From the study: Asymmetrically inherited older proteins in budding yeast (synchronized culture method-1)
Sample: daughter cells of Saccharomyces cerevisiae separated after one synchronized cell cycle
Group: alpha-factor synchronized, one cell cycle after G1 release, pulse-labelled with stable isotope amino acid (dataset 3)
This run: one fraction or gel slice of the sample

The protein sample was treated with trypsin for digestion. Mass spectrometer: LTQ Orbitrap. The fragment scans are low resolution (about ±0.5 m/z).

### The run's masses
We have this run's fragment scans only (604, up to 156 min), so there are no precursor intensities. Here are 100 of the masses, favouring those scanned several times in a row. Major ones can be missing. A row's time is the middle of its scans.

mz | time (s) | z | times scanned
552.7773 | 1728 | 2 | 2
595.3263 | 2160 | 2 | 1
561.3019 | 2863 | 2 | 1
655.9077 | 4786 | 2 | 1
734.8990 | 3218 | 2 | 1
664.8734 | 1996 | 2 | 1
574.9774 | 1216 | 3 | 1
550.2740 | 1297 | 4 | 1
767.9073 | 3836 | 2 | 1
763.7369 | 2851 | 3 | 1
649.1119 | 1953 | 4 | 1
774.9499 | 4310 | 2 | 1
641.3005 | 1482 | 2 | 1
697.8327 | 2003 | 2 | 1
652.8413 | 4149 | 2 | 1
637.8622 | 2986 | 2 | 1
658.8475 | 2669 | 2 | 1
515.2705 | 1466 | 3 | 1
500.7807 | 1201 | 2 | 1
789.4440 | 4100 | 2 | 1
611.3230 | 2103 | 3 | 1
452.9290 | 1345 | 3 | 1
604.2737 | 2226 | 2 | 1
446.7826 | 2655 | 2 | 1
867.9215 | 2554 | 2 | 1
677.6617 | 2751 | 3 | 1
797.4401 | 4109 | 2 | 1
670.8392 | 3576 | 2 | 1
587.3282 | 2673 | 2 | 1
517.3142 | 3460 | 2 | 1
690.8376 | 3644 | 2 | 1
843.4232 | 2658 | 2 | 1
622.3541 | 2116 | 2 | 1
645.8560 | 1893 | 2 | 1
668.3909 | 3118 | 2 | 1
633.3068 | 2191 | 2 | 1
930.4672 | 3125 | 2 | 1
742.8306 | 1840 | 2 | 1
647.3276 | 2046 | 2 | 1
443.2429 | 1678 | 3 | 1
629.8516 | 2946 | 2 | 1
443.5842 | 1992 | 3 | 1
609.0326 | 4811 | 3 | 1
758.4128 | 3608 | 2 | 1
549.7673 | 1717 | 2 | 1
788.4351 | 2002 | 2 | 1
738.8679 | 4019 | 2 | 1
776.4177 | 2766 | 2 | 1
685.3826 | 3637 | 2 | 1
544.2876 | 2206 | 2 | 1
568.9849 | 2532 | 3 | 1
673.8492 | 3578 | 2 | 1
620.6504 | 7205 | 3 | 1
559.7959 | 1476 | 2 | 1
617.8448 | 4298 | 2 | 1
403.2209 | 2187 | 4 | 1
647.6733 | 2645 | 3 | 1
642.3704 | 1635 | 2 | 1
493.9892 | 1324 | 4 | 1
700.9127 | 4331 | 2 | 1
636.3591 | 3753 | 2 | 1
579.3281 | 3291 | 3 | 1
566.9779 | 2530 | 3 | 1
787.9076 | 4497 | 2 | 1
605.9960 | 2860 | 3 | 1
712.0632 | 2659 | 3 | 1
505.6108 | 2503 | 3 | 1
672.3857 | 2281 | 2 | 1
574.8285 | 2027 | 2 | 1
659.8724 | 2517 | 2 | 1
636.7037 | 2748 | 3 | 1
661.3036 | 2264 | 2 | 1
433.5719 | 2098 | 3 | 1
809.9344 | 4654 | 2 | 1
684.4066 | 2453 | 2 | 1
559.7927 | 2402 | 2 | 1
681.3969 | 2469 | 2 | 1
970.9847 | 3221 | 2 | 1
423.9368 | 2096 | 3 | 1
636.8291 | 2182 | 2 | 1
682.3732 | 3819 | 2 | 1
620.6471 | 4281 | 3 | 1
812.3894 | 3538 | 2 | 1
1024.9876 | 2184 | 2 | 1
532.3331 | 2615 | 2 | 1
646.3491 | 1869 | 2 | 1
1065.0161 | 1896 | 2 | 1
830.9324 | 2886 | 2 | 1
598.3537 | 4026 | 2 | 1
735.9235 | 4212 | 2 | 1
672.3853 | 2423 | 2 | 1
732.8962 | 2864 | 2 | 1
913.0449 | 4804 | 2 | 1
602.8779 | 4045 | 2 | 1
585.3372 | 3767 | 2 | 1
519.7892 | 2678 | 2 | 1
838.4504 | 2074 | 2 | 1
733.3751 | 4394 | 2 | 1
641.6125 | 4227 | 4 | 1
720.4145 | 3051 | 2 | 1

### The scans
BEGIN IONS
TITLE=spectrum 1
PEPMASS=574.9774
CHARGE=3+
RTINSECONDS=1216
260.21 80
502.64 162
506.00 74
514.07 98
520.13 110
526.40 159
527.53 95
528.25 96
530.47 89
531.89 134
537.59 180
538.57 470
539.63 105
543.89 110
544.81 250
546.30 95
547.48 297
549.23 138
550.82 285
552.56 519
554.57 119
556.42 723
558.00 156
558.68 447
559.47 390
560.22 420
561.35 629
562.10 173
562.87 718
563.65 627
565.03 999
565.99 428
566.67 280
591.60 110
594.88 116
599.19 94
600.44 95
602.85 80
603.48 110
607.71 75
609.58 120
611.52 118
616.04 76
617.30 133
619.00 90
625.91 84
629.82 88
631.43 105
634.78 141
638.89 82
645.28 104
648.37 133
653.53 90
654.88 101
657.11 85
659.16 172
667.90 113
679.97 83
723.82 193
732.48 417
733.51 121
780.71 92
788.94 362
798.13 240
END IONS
Rank 1: KANNPQHSITKDEIK (probable)
Explained peaks: b13^2+ 732.48; b14^2+ 788.94; y14^2+ 798.13; y11^2+ 648.37; b12^2+ 667.90; b10^2+ 546.30; y2 260.21

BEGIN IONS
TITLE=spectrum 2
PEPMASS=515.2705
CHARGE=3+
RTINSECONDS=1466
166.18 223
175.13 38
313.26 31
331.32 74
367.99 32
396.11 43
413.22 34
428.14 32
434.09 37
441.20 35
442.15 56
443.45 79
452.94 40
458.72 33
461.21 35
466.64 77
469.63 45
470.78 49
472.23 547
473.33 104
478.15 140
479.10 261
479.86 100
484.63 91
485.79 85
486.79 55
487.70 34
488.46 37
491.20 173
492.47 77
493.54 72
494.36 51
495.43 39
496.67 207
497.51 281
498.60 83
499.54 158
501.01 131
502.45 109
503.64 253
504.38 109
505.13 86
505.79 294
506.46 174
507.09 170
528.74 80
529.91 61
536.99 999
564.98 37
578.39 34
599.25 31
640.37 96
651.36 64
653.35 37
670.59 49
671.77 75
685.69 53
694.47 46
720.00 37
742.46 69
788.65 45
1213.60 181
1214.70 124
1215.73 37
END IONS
Rank 1: SRLDPALGGGSSDRR (confident)
Explained peaks: y11^2+ 536.99; b4 472.23; b11-H2O^2+ 497.51; y2^2+ 166.18; b13 1213.60; b11^2+ 506.46; b13 iso1 1214.70; b4 iso1 473.33; b6 640.37; y2 331.32; y8^2+ 396.11; y9^2+ 452.94; y1 175.13; y10^2+ 488.46; y2-H2O 313.26

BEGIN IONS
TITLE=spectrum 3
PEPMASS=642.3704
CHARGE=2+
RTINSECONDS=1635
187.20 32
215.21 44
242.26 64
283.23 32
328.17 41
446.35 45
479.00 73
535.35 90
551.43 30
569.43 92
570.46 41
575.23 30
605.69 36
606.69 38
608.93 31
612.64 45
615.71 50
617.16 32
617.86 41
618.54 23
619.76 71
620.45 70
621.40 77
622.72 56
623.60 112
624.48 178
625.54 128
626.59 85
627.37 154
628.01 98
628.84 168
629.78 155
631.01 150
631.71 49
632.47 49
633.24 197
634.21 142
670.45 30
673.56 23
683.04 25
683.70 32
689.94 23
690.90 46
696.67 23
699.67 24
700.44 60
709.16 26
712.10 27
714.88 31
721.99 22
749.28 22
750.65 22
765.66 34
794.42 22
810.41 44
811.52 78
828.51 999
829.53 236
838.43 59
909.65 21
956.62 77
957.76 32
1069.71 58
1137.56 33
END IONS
Rank 1: TILKPGVEANNK (confident)
Explained peaks: y8 828.51; y8 iso1 829.53; precursor-H2O^2+ 633.24; b11^2+ 569.43; b5-H2O or y10^2+ 535.35; y8-NH3 811.52; y9 956.62; y10 1069.71; y4 446.35; b2 215.21; b3 328.17; b11 1137.56; a2 187.20; y9 iso1 957.76; y5 575.23; b9 909.65

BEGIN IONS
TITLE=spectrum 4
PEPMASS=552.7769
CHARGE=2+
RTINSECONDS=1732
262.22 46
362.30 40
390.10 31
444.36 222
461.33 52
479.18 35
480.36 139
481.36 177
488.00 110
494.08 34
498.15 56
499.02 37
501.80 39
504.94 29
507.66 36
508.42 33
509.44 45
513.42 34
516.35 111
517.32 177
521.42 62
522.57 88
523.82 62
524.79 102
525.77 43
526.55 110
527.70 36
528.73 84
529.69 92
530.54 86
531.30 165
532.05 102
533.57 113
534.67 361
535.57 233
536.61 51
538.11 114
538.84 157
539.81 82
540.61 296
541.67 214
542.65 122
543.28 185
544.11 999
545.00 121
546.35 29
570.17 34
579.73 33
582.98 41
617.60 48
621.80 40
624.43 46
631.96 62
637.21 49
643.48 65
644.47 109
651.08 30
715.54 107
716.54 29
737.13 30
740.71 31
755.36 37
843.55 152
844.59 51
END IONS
Rank 1: C[Carbamidomethyl]TQAYLNTK[Label:13C(6)] (probable)
Explained peaks: precursor-H2O^2+ 544.11; y4 481.36; y7 843.55; y5 644.47; y6 715.54; b4 461.33; y7 iso1 844.59; b5 624.43; b2 262.22; a3 362.30; b3 390.10; y6 iso1 716.54

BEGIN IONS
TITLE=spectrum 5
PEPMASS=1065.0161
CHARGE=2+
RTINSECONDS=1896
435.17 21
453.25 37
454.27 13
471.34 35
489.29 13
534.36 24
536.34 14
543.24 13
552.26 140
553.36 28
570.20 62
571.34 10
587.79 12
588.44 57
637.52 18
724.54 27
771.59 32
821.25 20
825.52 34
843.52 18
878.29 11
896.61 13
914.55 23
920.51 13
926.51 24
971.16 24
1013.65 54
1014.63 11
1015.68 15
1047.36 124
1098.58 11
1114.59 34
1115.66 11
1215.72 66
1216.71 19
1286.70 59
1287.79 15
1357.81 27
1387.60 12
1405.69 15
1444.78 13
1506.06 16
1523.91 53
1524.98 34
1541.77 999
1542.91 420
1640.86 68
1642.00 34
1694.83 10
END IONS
Rank 1: STTAGAVPSAATTSTTSTTSNSK (confident)
Explained peaks: y16 1541.77; y16 iso1 1542.91; y17 1640.86; y12 1215.72; b7 588.44; y10 1013.65; y16-H2O 1523.91; b6-H2O 471.34; y16-H2O iso1 1524.98; y11 1114.59; y17 iso1 1642.00; y16^2+ 771.59; y14 1357.81; y7 724.54; y21^2+ 971.16; y9 926.51; b11 914.55; y12 iso1 1216.71; b10 843.52; y5 536.34; b6 489.29; y11 iso1 1115.66; y10 iso1 1014.63

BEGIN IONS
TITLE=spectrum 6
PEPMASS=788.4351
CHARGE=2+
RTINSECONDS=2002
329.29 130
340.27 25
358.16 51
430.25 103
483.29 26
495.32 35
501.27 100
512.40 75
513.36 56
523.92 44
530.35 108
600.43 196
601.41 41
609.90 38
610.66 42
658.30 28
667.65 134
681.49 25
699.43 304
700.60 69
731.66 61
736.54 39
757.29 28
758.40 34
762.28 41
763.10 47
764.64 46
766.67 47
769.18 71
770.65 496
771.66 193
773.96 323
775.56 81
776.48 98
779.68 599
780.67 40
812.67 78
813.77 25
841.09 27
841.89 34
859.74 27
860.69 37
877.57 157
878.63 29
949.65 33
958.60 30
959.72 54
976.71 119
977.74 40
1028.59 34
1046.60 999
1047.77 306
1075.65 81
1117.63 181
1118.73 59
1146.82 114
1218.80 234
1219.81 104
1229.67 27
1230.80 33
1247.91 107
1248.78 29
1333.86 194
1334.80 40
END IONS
Rank 1: NKDTAPHIVVATPGR (confident)
Explained peaks: y10 1046.60; precursor-H2O^2+ 779.68; y10 iso1 1047.77; y7 699.43; y12 1218.80; y6 600.43; y13 1333.86; y11 1117.63; b8 877.57; y13^2+ 667.65; y3 329.29; b9 976.71; b11 1146.82; b5 530.35; b12 1247.91; y12 iso1 1219.81; y4 430.25; y5 501.27; b10 1075.65; y8 812.67; b5-H2O 512.40; y7 iso1 700.60; y14^2+ 731.66; b9-NH3 959.72; b3 358.16; b7 764.64; y10^2+ 523.92; y6 iso1 601.41; b9 iso1 977.74; y13 iso1 1334.80; a7 736.54; y12^2+ 609.90; y10-H2O 1028.59; b12-NH3 1230.80; y9 949.65; b9-H2O 958.60; b8 iso1 878.63; b12 iso1 1248.78; b12-H2O 1229.67; y5-H2O 483.29; y7-H2O 681.49; y8 iso1 813.77; b3-H2O 340.27

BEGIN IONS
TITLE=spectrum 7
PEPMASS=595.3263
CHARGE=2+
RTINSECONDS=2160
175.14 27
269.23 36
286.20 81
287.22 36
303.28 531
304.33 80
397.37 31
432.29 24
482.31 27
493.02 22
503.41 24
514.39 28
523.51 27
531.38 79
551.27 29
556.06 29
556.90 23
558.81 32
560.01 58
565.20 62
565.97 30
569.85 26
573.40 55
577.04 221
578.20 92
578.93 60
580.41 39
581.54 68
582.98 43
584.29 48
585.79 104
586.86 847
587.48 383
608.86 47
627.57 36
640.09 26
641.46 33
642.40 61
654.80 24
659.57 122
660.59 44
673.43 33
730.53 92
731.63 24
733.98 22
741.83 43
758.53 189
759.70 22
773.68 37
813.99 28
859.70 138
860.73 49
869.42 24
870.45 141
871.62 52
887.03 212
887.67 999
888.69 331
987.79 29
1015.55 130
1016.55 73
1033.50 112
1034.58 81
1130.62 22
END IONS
Rank 1: RFNIQVEQR (confident)
Explained peaks: b7 887.67; y2 303.28; b7 iso1 888.69; b6 758.53; b7-NH3 870.45; b8 1015.55; y5 or b5 659.57; y8 1033.50; a6 730.53; y8 iso1 1034.58; b2-H2O or y2-NH3 286.20; b7-NH3 iso1 871.62; y1 175.14; y3 432.29; a4 503.41; b6 iso1 759.70

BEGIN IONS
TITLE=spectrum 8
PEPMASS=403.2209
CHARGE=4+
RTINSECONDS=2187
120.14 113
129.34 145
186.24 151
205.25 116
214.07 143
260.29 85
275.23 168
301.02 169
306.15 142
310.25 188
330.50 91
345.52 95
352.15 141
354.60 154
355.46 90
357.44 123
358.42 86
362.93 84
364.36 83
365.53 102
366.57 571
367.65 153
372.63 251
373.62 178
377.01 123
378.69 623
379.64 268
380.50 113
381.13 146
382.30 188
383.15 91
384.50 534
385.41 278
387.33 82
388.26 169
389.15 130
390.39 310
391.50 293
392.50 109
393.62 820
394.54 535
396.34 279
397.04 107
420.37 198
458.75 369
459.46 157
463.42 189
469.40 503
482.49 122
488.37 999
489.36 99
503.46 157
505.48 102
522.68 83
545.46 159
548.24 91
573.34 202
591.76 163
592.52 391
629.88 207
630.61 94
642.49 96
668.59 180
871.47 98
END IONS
Rank 1: FGFITKPAETQDKK (confident)
Explained peaks: y13^3+ 488.37; y12^3+ 469.40; y8^2+ 458.75; y3 390.39; b7^2+ 396.34; y11^2+ 629.88; y10^2+ 573.34; b12^2+ 668.59; y2 275.23; b3 352.15; b2 205.25; F immonium 120.14; b5-H2O 548.24

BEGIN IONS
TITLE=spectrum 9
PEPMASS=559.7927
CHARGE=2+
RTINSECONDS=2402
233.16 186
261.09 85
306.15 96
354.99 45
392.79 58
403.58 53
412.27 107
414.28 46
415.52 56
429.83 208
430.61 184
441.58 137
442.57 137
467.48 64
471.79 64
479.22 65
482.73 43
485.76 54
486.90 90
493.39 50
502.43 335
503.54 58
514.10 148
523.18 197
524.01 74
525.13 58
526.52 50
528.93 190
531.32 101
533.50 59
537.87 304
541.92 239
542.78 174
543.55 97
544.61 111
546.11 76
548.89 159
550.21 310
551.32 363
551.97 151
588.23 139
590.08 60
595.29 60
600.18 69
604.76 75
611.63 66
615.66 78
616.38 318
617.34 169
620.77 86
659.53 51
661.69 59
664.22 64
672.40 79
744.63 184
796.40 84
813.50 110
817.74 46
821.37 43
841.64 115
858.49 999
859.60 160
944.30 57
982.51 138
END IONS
Rank 1: FINQNPVMR (confident)
Explained peaks: y7 858.49; y4 502.43; y5 616.38; y7^2+ 429.83; a2 233.16; y7 iso1 859.60; b7 813.50; y2 306.15; b2 261.09; b7-NH3 796.40; y4 iso1 503.54

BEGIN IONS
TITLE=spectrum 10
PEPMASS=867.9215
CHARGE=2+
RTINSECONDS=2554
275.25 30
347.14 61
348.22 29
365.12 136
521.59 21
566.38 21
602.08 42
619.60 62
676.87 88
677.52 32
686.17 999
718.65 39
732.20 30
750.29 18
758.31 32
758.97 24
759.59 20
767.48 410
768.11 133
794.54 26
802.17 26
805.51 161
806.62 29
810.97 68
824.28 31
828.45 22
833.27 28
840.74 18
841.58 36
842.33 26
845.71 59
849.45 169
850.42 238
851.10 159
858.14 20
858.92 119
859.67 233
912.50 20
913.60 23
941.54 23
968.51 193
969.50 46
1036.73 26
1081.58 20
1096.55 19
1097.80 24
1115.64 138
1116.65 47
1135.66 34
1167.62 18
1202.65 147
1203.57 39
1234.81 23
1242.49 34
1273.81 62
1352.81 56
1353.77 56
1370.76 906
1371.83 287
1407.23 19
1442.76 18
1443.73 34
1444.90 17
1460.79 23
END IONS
Rank 1: NSYPASFYSVNTEKK (confident)
Explained peaks: y12^2+ 686.17; y12 1370.76; b7 or y13^2+ 767.48; y12 iso1 1371.83; y8 968.51; y7 805.51; y10 1202.65; y9 1115.64; b3 365.12; precursor-H2O^2+ 858.92; y12-H2O^2+ 676.87; y14^2+ 810.97; y11 1273.81; y5 619.60; b3-H2O 347.14; y12-NH3 1353.77; y12-H2O 1352.81; y8 iso1 969.50; y10 iso1 1203.57; y6 718.65; b13-NH3 1443.73; y2 275.25; y7 iso1 806.62; b13 1460.79; b8-H2O 912.50; b7-NH3 750.29; b13-H2O 1442.76; b13-NH3 iso1 1444.90

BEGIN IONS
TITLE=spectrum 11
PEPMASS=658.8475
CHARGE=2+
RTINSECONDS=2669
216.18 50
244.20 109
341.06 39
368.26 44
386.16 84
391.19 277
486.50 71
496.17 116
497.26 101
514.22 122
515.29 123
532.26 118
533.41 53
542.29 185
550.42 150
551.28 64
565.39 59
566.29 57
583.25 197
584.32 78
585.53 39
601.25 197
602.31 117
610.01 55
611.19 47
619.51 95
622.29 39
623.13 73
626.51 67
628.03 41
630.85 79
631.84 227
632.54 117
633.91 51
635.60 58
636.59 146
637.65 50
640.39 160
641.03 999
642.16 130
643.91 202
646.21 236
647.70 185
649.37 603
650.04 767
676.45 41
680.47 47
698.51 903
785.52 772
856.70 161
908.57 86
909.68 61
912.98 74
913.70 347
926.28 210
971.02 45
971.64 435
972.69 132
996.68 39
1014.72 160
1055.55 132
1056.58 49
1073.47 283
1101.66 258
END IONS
Rank 1: TNSTGASPPIFPK (confident)
Explained peaks: y6 698.51; y7 785.52; precursor-H2O^2+ 650.04; y9 913.70; b11 1073.47; y3 391.19; y11 1101.66; y5 or b7-H2O 601.25; y8 856.70; y10 1014.72; b11-H2O 1055.55; b6-NH3 515.29; b6-H2O 514.22; b6 532.26; y2 244.20; b7 619.51; b10-H2O 908.57; b4-H2O 386.16; y4-H2O 486.50; b10-H2O iso1 909.68; b6 iso1 533.41; b2 216.18; y6-H2O 680.47; y10-H2O 996.68

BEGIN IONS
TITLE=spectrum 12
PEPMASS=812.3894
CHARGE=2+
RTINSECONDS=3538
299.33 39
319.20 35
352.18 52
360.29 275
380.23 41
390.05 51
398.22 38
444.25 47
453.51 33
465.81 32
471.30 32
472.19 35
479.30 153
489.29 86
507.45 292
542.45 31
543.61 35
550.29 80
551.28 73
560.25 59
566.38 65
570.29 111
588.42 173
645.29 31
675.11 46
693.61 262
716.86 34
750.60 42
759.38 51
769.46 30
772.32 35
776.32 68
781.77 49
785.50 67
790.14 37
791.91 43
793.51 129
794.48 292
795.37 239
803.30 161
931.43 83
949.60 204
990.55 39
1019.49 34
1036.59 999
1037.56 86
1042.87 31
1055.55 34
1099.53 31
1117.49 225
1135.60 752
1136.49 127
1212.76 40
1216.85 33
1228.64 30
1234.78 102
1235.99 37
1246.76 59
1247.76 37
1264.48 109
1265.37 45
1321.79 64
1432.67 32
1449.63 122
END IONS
Rank 1: C[Carbamidomethyl]TGAVVSQQWFGGAR (confident)
Explained peaks: y9 1036.59; y10 1135.60; y5 507.45; y4 360.29; y6 693.61; b10 1117.49; y8 949.60; b6 588.42; y10 iso1 1136.49; b14 1449.63; b6-H2O 570.29; b11 1264.48; y11 1234.78; y9 iso1 1037.56; b5 489.29; b9 931.43; b8-H2O 785.50; b12 1321.79; b11-H2O 1246.76; b4 390.05; b11 iso1 1265.37; b3 319.20; y9-NH3 1019.49; b5-H2O 471.30; b14-NH3 1432.67; b10-H2O 1099.53

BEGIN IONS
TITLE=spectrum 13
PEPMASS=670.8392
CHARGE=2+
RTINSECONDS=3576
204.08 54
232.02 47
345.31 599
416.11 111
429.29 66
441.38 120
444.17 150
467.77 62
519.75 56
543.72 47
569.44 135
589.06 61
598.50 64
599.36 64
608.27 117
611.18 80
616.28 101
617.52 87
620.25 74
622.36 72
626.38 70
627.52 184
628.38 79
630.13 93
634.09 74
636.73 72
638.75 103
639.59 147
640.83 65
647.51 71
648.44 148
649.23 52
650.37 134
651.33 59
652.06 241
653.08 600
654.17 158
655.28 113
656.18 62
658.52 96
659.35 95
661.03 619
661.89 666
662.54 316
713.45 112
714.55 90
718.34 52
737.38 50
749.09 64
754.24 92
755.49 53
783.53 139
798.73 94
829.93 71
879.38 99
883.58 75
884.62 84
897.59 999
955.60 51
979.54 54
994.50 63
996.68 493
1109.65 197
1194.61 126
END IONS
Rank 1: C[Carbamidomethyl]ALVNTIQMYK (confident)
Explained peaks: y7 897.59; precursor-H2O^2+ 661.89; b3 345.31; y8 996.68; y9 1109.65; y6 783.53; y4 569.44; b10 1194.61; y3 441.38; b8-NH3 883.58; y8-NH3 979.54; a2 204.08; b7-NH3 755.49

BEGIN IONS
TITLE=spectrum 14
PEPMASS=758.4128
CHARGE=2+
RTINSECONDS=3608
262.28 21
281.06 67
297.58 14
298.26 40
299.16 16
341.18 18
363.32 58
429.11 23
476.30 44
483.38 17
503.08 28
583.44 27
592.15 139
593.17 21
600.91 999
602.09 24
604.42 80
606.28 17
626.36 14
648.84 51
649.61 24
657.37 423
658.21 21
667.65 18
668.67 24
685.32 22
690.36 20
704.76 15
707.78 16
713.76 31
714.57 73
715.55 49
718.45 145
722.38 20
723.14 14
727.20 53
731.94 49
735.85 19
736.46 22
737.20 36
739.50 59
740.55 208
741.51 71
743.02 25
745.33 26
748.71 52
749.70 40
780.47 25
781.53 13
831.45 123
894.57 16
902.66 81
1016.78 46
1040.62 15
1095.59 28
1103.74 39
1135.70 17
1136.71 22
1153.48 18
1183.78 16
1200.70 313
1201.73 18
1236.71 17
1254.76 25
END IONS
Rank 1: TTLPSNALNQLTSR (confident)
Explained peaks: y11^2+ 600.91; y12^2+ 657.37; y11 1200.70; y6 718.45; y11-H2O^2+ 592.15; y7 831.45; y8 902.66; y5 604.42; y3 363.32; y9 1016.78; y4 476.30; b3-H2O 298.26; y10 1103.74; b8-H2O 780.47; b12 1254.76; b11-NH3 1136.71; b7 685.32; y2 262.28; y11 iso1 1201.73; b10 1040.62

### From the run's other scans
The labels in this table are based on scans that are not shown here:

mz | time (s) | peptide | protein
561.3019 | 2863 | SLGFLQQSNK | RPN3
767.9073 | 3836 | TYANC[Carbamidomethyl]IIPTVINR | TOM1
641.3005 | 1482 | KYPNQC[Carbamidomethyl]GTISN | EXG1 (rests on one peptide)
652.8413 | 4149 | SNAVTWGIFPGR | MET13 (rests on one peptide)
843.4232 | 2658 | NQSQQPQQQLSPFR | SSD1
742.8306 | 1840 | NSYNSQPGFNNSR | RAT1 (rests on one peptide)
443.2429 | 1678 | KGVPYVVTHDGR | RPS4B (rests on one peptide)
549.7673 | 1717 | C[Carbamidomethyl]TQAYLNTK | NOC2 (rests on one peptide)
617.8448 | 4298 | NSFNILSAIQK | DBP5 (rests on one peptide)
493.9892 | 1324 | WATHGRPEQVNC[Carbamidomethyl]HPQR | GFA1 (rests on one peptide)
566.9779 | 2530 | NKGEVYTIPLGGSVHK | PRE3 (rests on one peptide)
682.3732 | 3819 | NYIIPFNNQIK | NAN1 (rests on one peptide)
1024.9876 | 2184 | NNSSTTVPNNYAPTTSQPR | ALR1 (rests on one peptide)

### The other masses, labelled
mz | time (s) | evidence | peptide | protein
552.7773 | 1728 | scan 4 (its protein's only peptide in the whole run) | C[Carbamidomethyl]TQAYLNTK[Label:13C(6)] | NOC2 (rests on one peptide)
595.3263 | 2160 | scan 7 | RFNIQVEQR | POB3
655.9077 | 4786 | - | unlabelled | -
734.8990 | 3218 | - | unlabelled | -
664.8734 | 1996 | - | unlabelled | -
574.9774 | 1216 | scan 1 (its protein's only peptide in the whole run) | KANNPQHSITKDEIK | OYE2 (rests on one peptide)
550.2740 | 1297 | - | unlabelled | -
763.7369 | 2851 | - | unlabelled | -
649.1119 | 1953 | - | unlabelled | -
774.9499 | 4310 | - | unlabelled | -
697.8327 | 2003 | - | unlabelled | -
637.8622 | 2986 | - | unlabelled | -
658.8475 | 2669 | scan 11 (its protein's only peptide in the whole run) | TNSTGASPPIFPK | YIL108W (rests on one peptide)
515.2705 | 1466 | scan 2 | SRLDPALGGGSSDRR | TIF3
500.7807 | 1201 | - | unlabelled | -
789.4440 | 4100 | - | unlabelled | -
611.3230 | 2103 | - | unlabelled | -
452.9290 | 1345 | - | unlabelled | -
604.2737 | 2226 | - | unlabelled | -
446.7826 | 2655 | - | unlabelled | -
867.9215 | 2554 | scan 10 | NSYPASFYSVNTEKK | RPN3
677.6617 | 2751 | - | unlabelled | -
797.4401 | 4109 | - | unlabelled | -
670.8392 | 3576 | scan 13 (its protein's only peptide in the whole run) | C[Carbamidomethyl]ALVNTIQMYK | SPF1 (rests on one peptide)
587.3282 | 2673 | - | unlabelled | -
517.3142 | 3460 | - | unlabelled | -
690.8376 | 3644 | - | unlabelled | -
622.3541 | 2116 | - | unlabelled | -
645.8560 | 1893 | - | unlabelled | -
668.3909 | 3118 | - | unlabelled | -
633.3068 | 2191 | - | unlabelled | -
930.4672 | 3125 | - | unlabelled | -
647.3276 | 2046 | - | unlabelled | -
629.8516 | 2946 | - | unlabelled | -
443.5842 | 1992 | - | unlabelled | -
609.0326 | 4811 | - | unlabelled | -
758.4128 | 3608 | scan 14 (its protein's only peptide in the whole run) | TTLPSNALNQLTSR | ILV2 (rests on one peptide)
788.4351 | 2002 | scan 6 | NKDTAPHIVVATPGR | SUB2
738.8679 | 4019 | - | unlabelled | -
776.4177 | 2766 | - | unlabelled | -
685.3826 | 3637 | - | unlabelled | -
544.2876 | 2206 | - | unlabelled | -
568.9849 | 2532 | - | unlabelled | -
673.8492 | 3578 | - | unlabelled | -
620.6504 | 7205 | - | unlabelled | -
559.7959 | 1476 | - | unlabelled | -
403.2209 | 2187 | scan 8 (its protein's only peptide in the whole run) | FGFITKPAETQDKK | XRN1 (rests on one peptide)
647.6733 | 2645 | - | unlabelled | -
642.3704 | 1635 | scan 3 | TILKPGVEANNK | TKL1
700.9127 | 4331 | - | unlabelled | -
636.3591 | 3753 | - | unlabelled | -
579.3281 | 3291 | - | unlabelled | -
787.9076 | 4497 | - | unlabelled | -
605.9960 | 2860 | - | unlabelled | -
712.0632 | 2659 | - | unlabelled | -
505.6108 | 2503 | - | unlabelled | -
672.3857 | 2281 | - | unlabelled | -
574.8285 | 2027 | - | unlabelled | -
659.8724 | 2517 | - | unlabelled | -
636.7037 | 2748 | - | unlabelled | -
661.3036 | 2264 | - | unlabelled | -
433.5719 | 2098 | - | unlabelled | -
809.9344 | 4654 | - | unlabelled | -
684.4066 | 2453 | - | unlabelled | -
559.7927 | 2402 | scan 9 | FINQNPVMR | SFB3
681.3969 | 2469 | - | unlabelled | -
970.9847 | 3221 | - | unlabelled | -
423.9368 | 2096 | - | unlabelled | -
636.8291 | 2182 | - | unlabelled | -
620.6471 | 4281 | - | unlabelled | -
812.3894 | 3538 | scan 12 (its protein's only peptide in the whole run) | C[Carbamidomethyl]TGAVVSQQWFGGAR | PUT2 (rests on one peptide)
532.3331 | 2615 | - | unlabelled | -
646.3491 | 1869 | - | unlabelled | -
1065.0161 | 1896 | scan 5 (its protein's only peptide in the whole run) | STTAGAVPSAATTSTTSTTSNSK | TPD3 (rests on one peptide)
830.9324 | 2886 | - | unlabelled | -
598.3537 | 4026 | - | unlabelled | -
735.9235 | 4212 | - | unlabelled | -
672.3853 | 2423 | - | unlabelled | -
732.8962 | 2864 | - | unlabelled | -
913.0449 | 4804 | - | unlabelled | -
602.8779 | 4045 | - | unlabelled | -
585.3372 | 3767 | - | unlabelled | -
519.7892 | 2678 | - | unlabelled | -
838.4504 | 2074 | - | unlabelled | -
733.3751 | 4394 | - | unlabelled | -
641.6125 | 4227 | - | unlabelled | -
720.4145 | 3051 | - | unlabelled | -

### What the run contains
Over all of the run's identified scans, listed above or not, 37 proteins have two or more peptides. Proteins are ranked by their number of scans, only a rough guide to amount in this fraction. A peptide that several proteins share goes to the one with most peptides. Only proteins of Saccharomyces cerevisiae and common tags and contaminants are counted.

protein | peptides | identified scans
Large ribosomal subunit protein eL8A (RPL8A, P17076) (or a close relative) | 2 | 38
Pyruvate kinase 1 (CDC19, P00549) | 4 | 8
Fatty acid synthase subunit beta (FAS1, P07149) | 5 | 6
Pyruvate decarboxylase isozyme 1 (PDC1, P06169) | 3 | 5
Small ribosomal subunit protein uS17A (RPS11A, P0CX47) | 2 | 4
D-2-hydroxyglutarate--pyruvate transhydrogenase DLD3 (DLD3, P39976) | 2 | 4
Pentafunctional AROM polypeptide (ARO1, P08566) | 3 | 3
E3 ubiquitin-protein ligase TOM1 (TOM1, Q03280) | 3 | 3
Endoplasmic reticulum chaperone BiP (KAR2, P16474) | 2 | 3
ATP-dependent RNA helicase SUB2 (SUB2, Q07478) | 2 | 3
T-complex protein 1 subunit alpha (TCP1, P12612) | 2 | 3
Elongation factor 3A (YEF3, P16521) | 2 | 3
Tryptophan synthase (TRP5, P00931) | 2 | 3
Non-selective voltage-gated ion channel 1 (POR1, P04840) | 2 | 3
Mannose-1-phosphate guanyltransferase (PSA1, P41940) | 2 | 3
Polyadenylate-binding protein, cytoplasmic and nuclear (PAB1, P04147) | 2 | 3
Protein SSD1 (SSD1, P24276) | 2 | 3
Elongation factor 1-alpha (TEF1, P02994) | 2 | 2
Nucleoside diphosphate kinase (YNK1, P36010) | 2 | 2
Large ribosomal subunit protein uL4A (RPL4A, P10664) | 2 | 2
26S proteasome regulatory subunit RPN3 (RPN3, P40016) | 2 | 2
Plasma membrane ATPase 1 (PMA1, P05030) | 2 | 2
Threonine synthase (THR4, P16120) | 2 | 2
Eukaryotic translation initiation factor 4B (TIF3, P34167) | 2 | 2
Transcriptional modulator WTM1 (WTM1, Q12363) | 2 | 2
ATP-dependent 6-phosphofructokinase subunit alpha (PFK1, P16861) | 2 | 2
Protein transport protein SEC23 (SEC23, P15303) | 2 | 2
Catabolic L-serine/threonine dehydratase (CHA1, P25379) | 2 | 2
Hexokinase-2 (HXK2, P04807) | 2 | 2
Transketolase 1 (TKL1, P23254) | 2 | 2
Large ribosomal subunit protein uL11A (RPL12A, P0CX53) | 2 | 2
FACT complex subunit POB3 (POB3, Q04636) | 2 | 2
Small ribosomal subunit protein uS4A (RPS9A, O13516) (or a close relative) | 2 | 2
Large ribosomal subunit protein eL21A (RPL21A, Q02753) (or a close relative) | 2 | 2
Small ribosomal subunit protein uS7 (RPS5, P26783) | 2 | 2
Cell division control protein 48 (CDC48, P25694) | 2 | 2
SED5-binding protein 3 (SFB3, P38810) | 2 | 2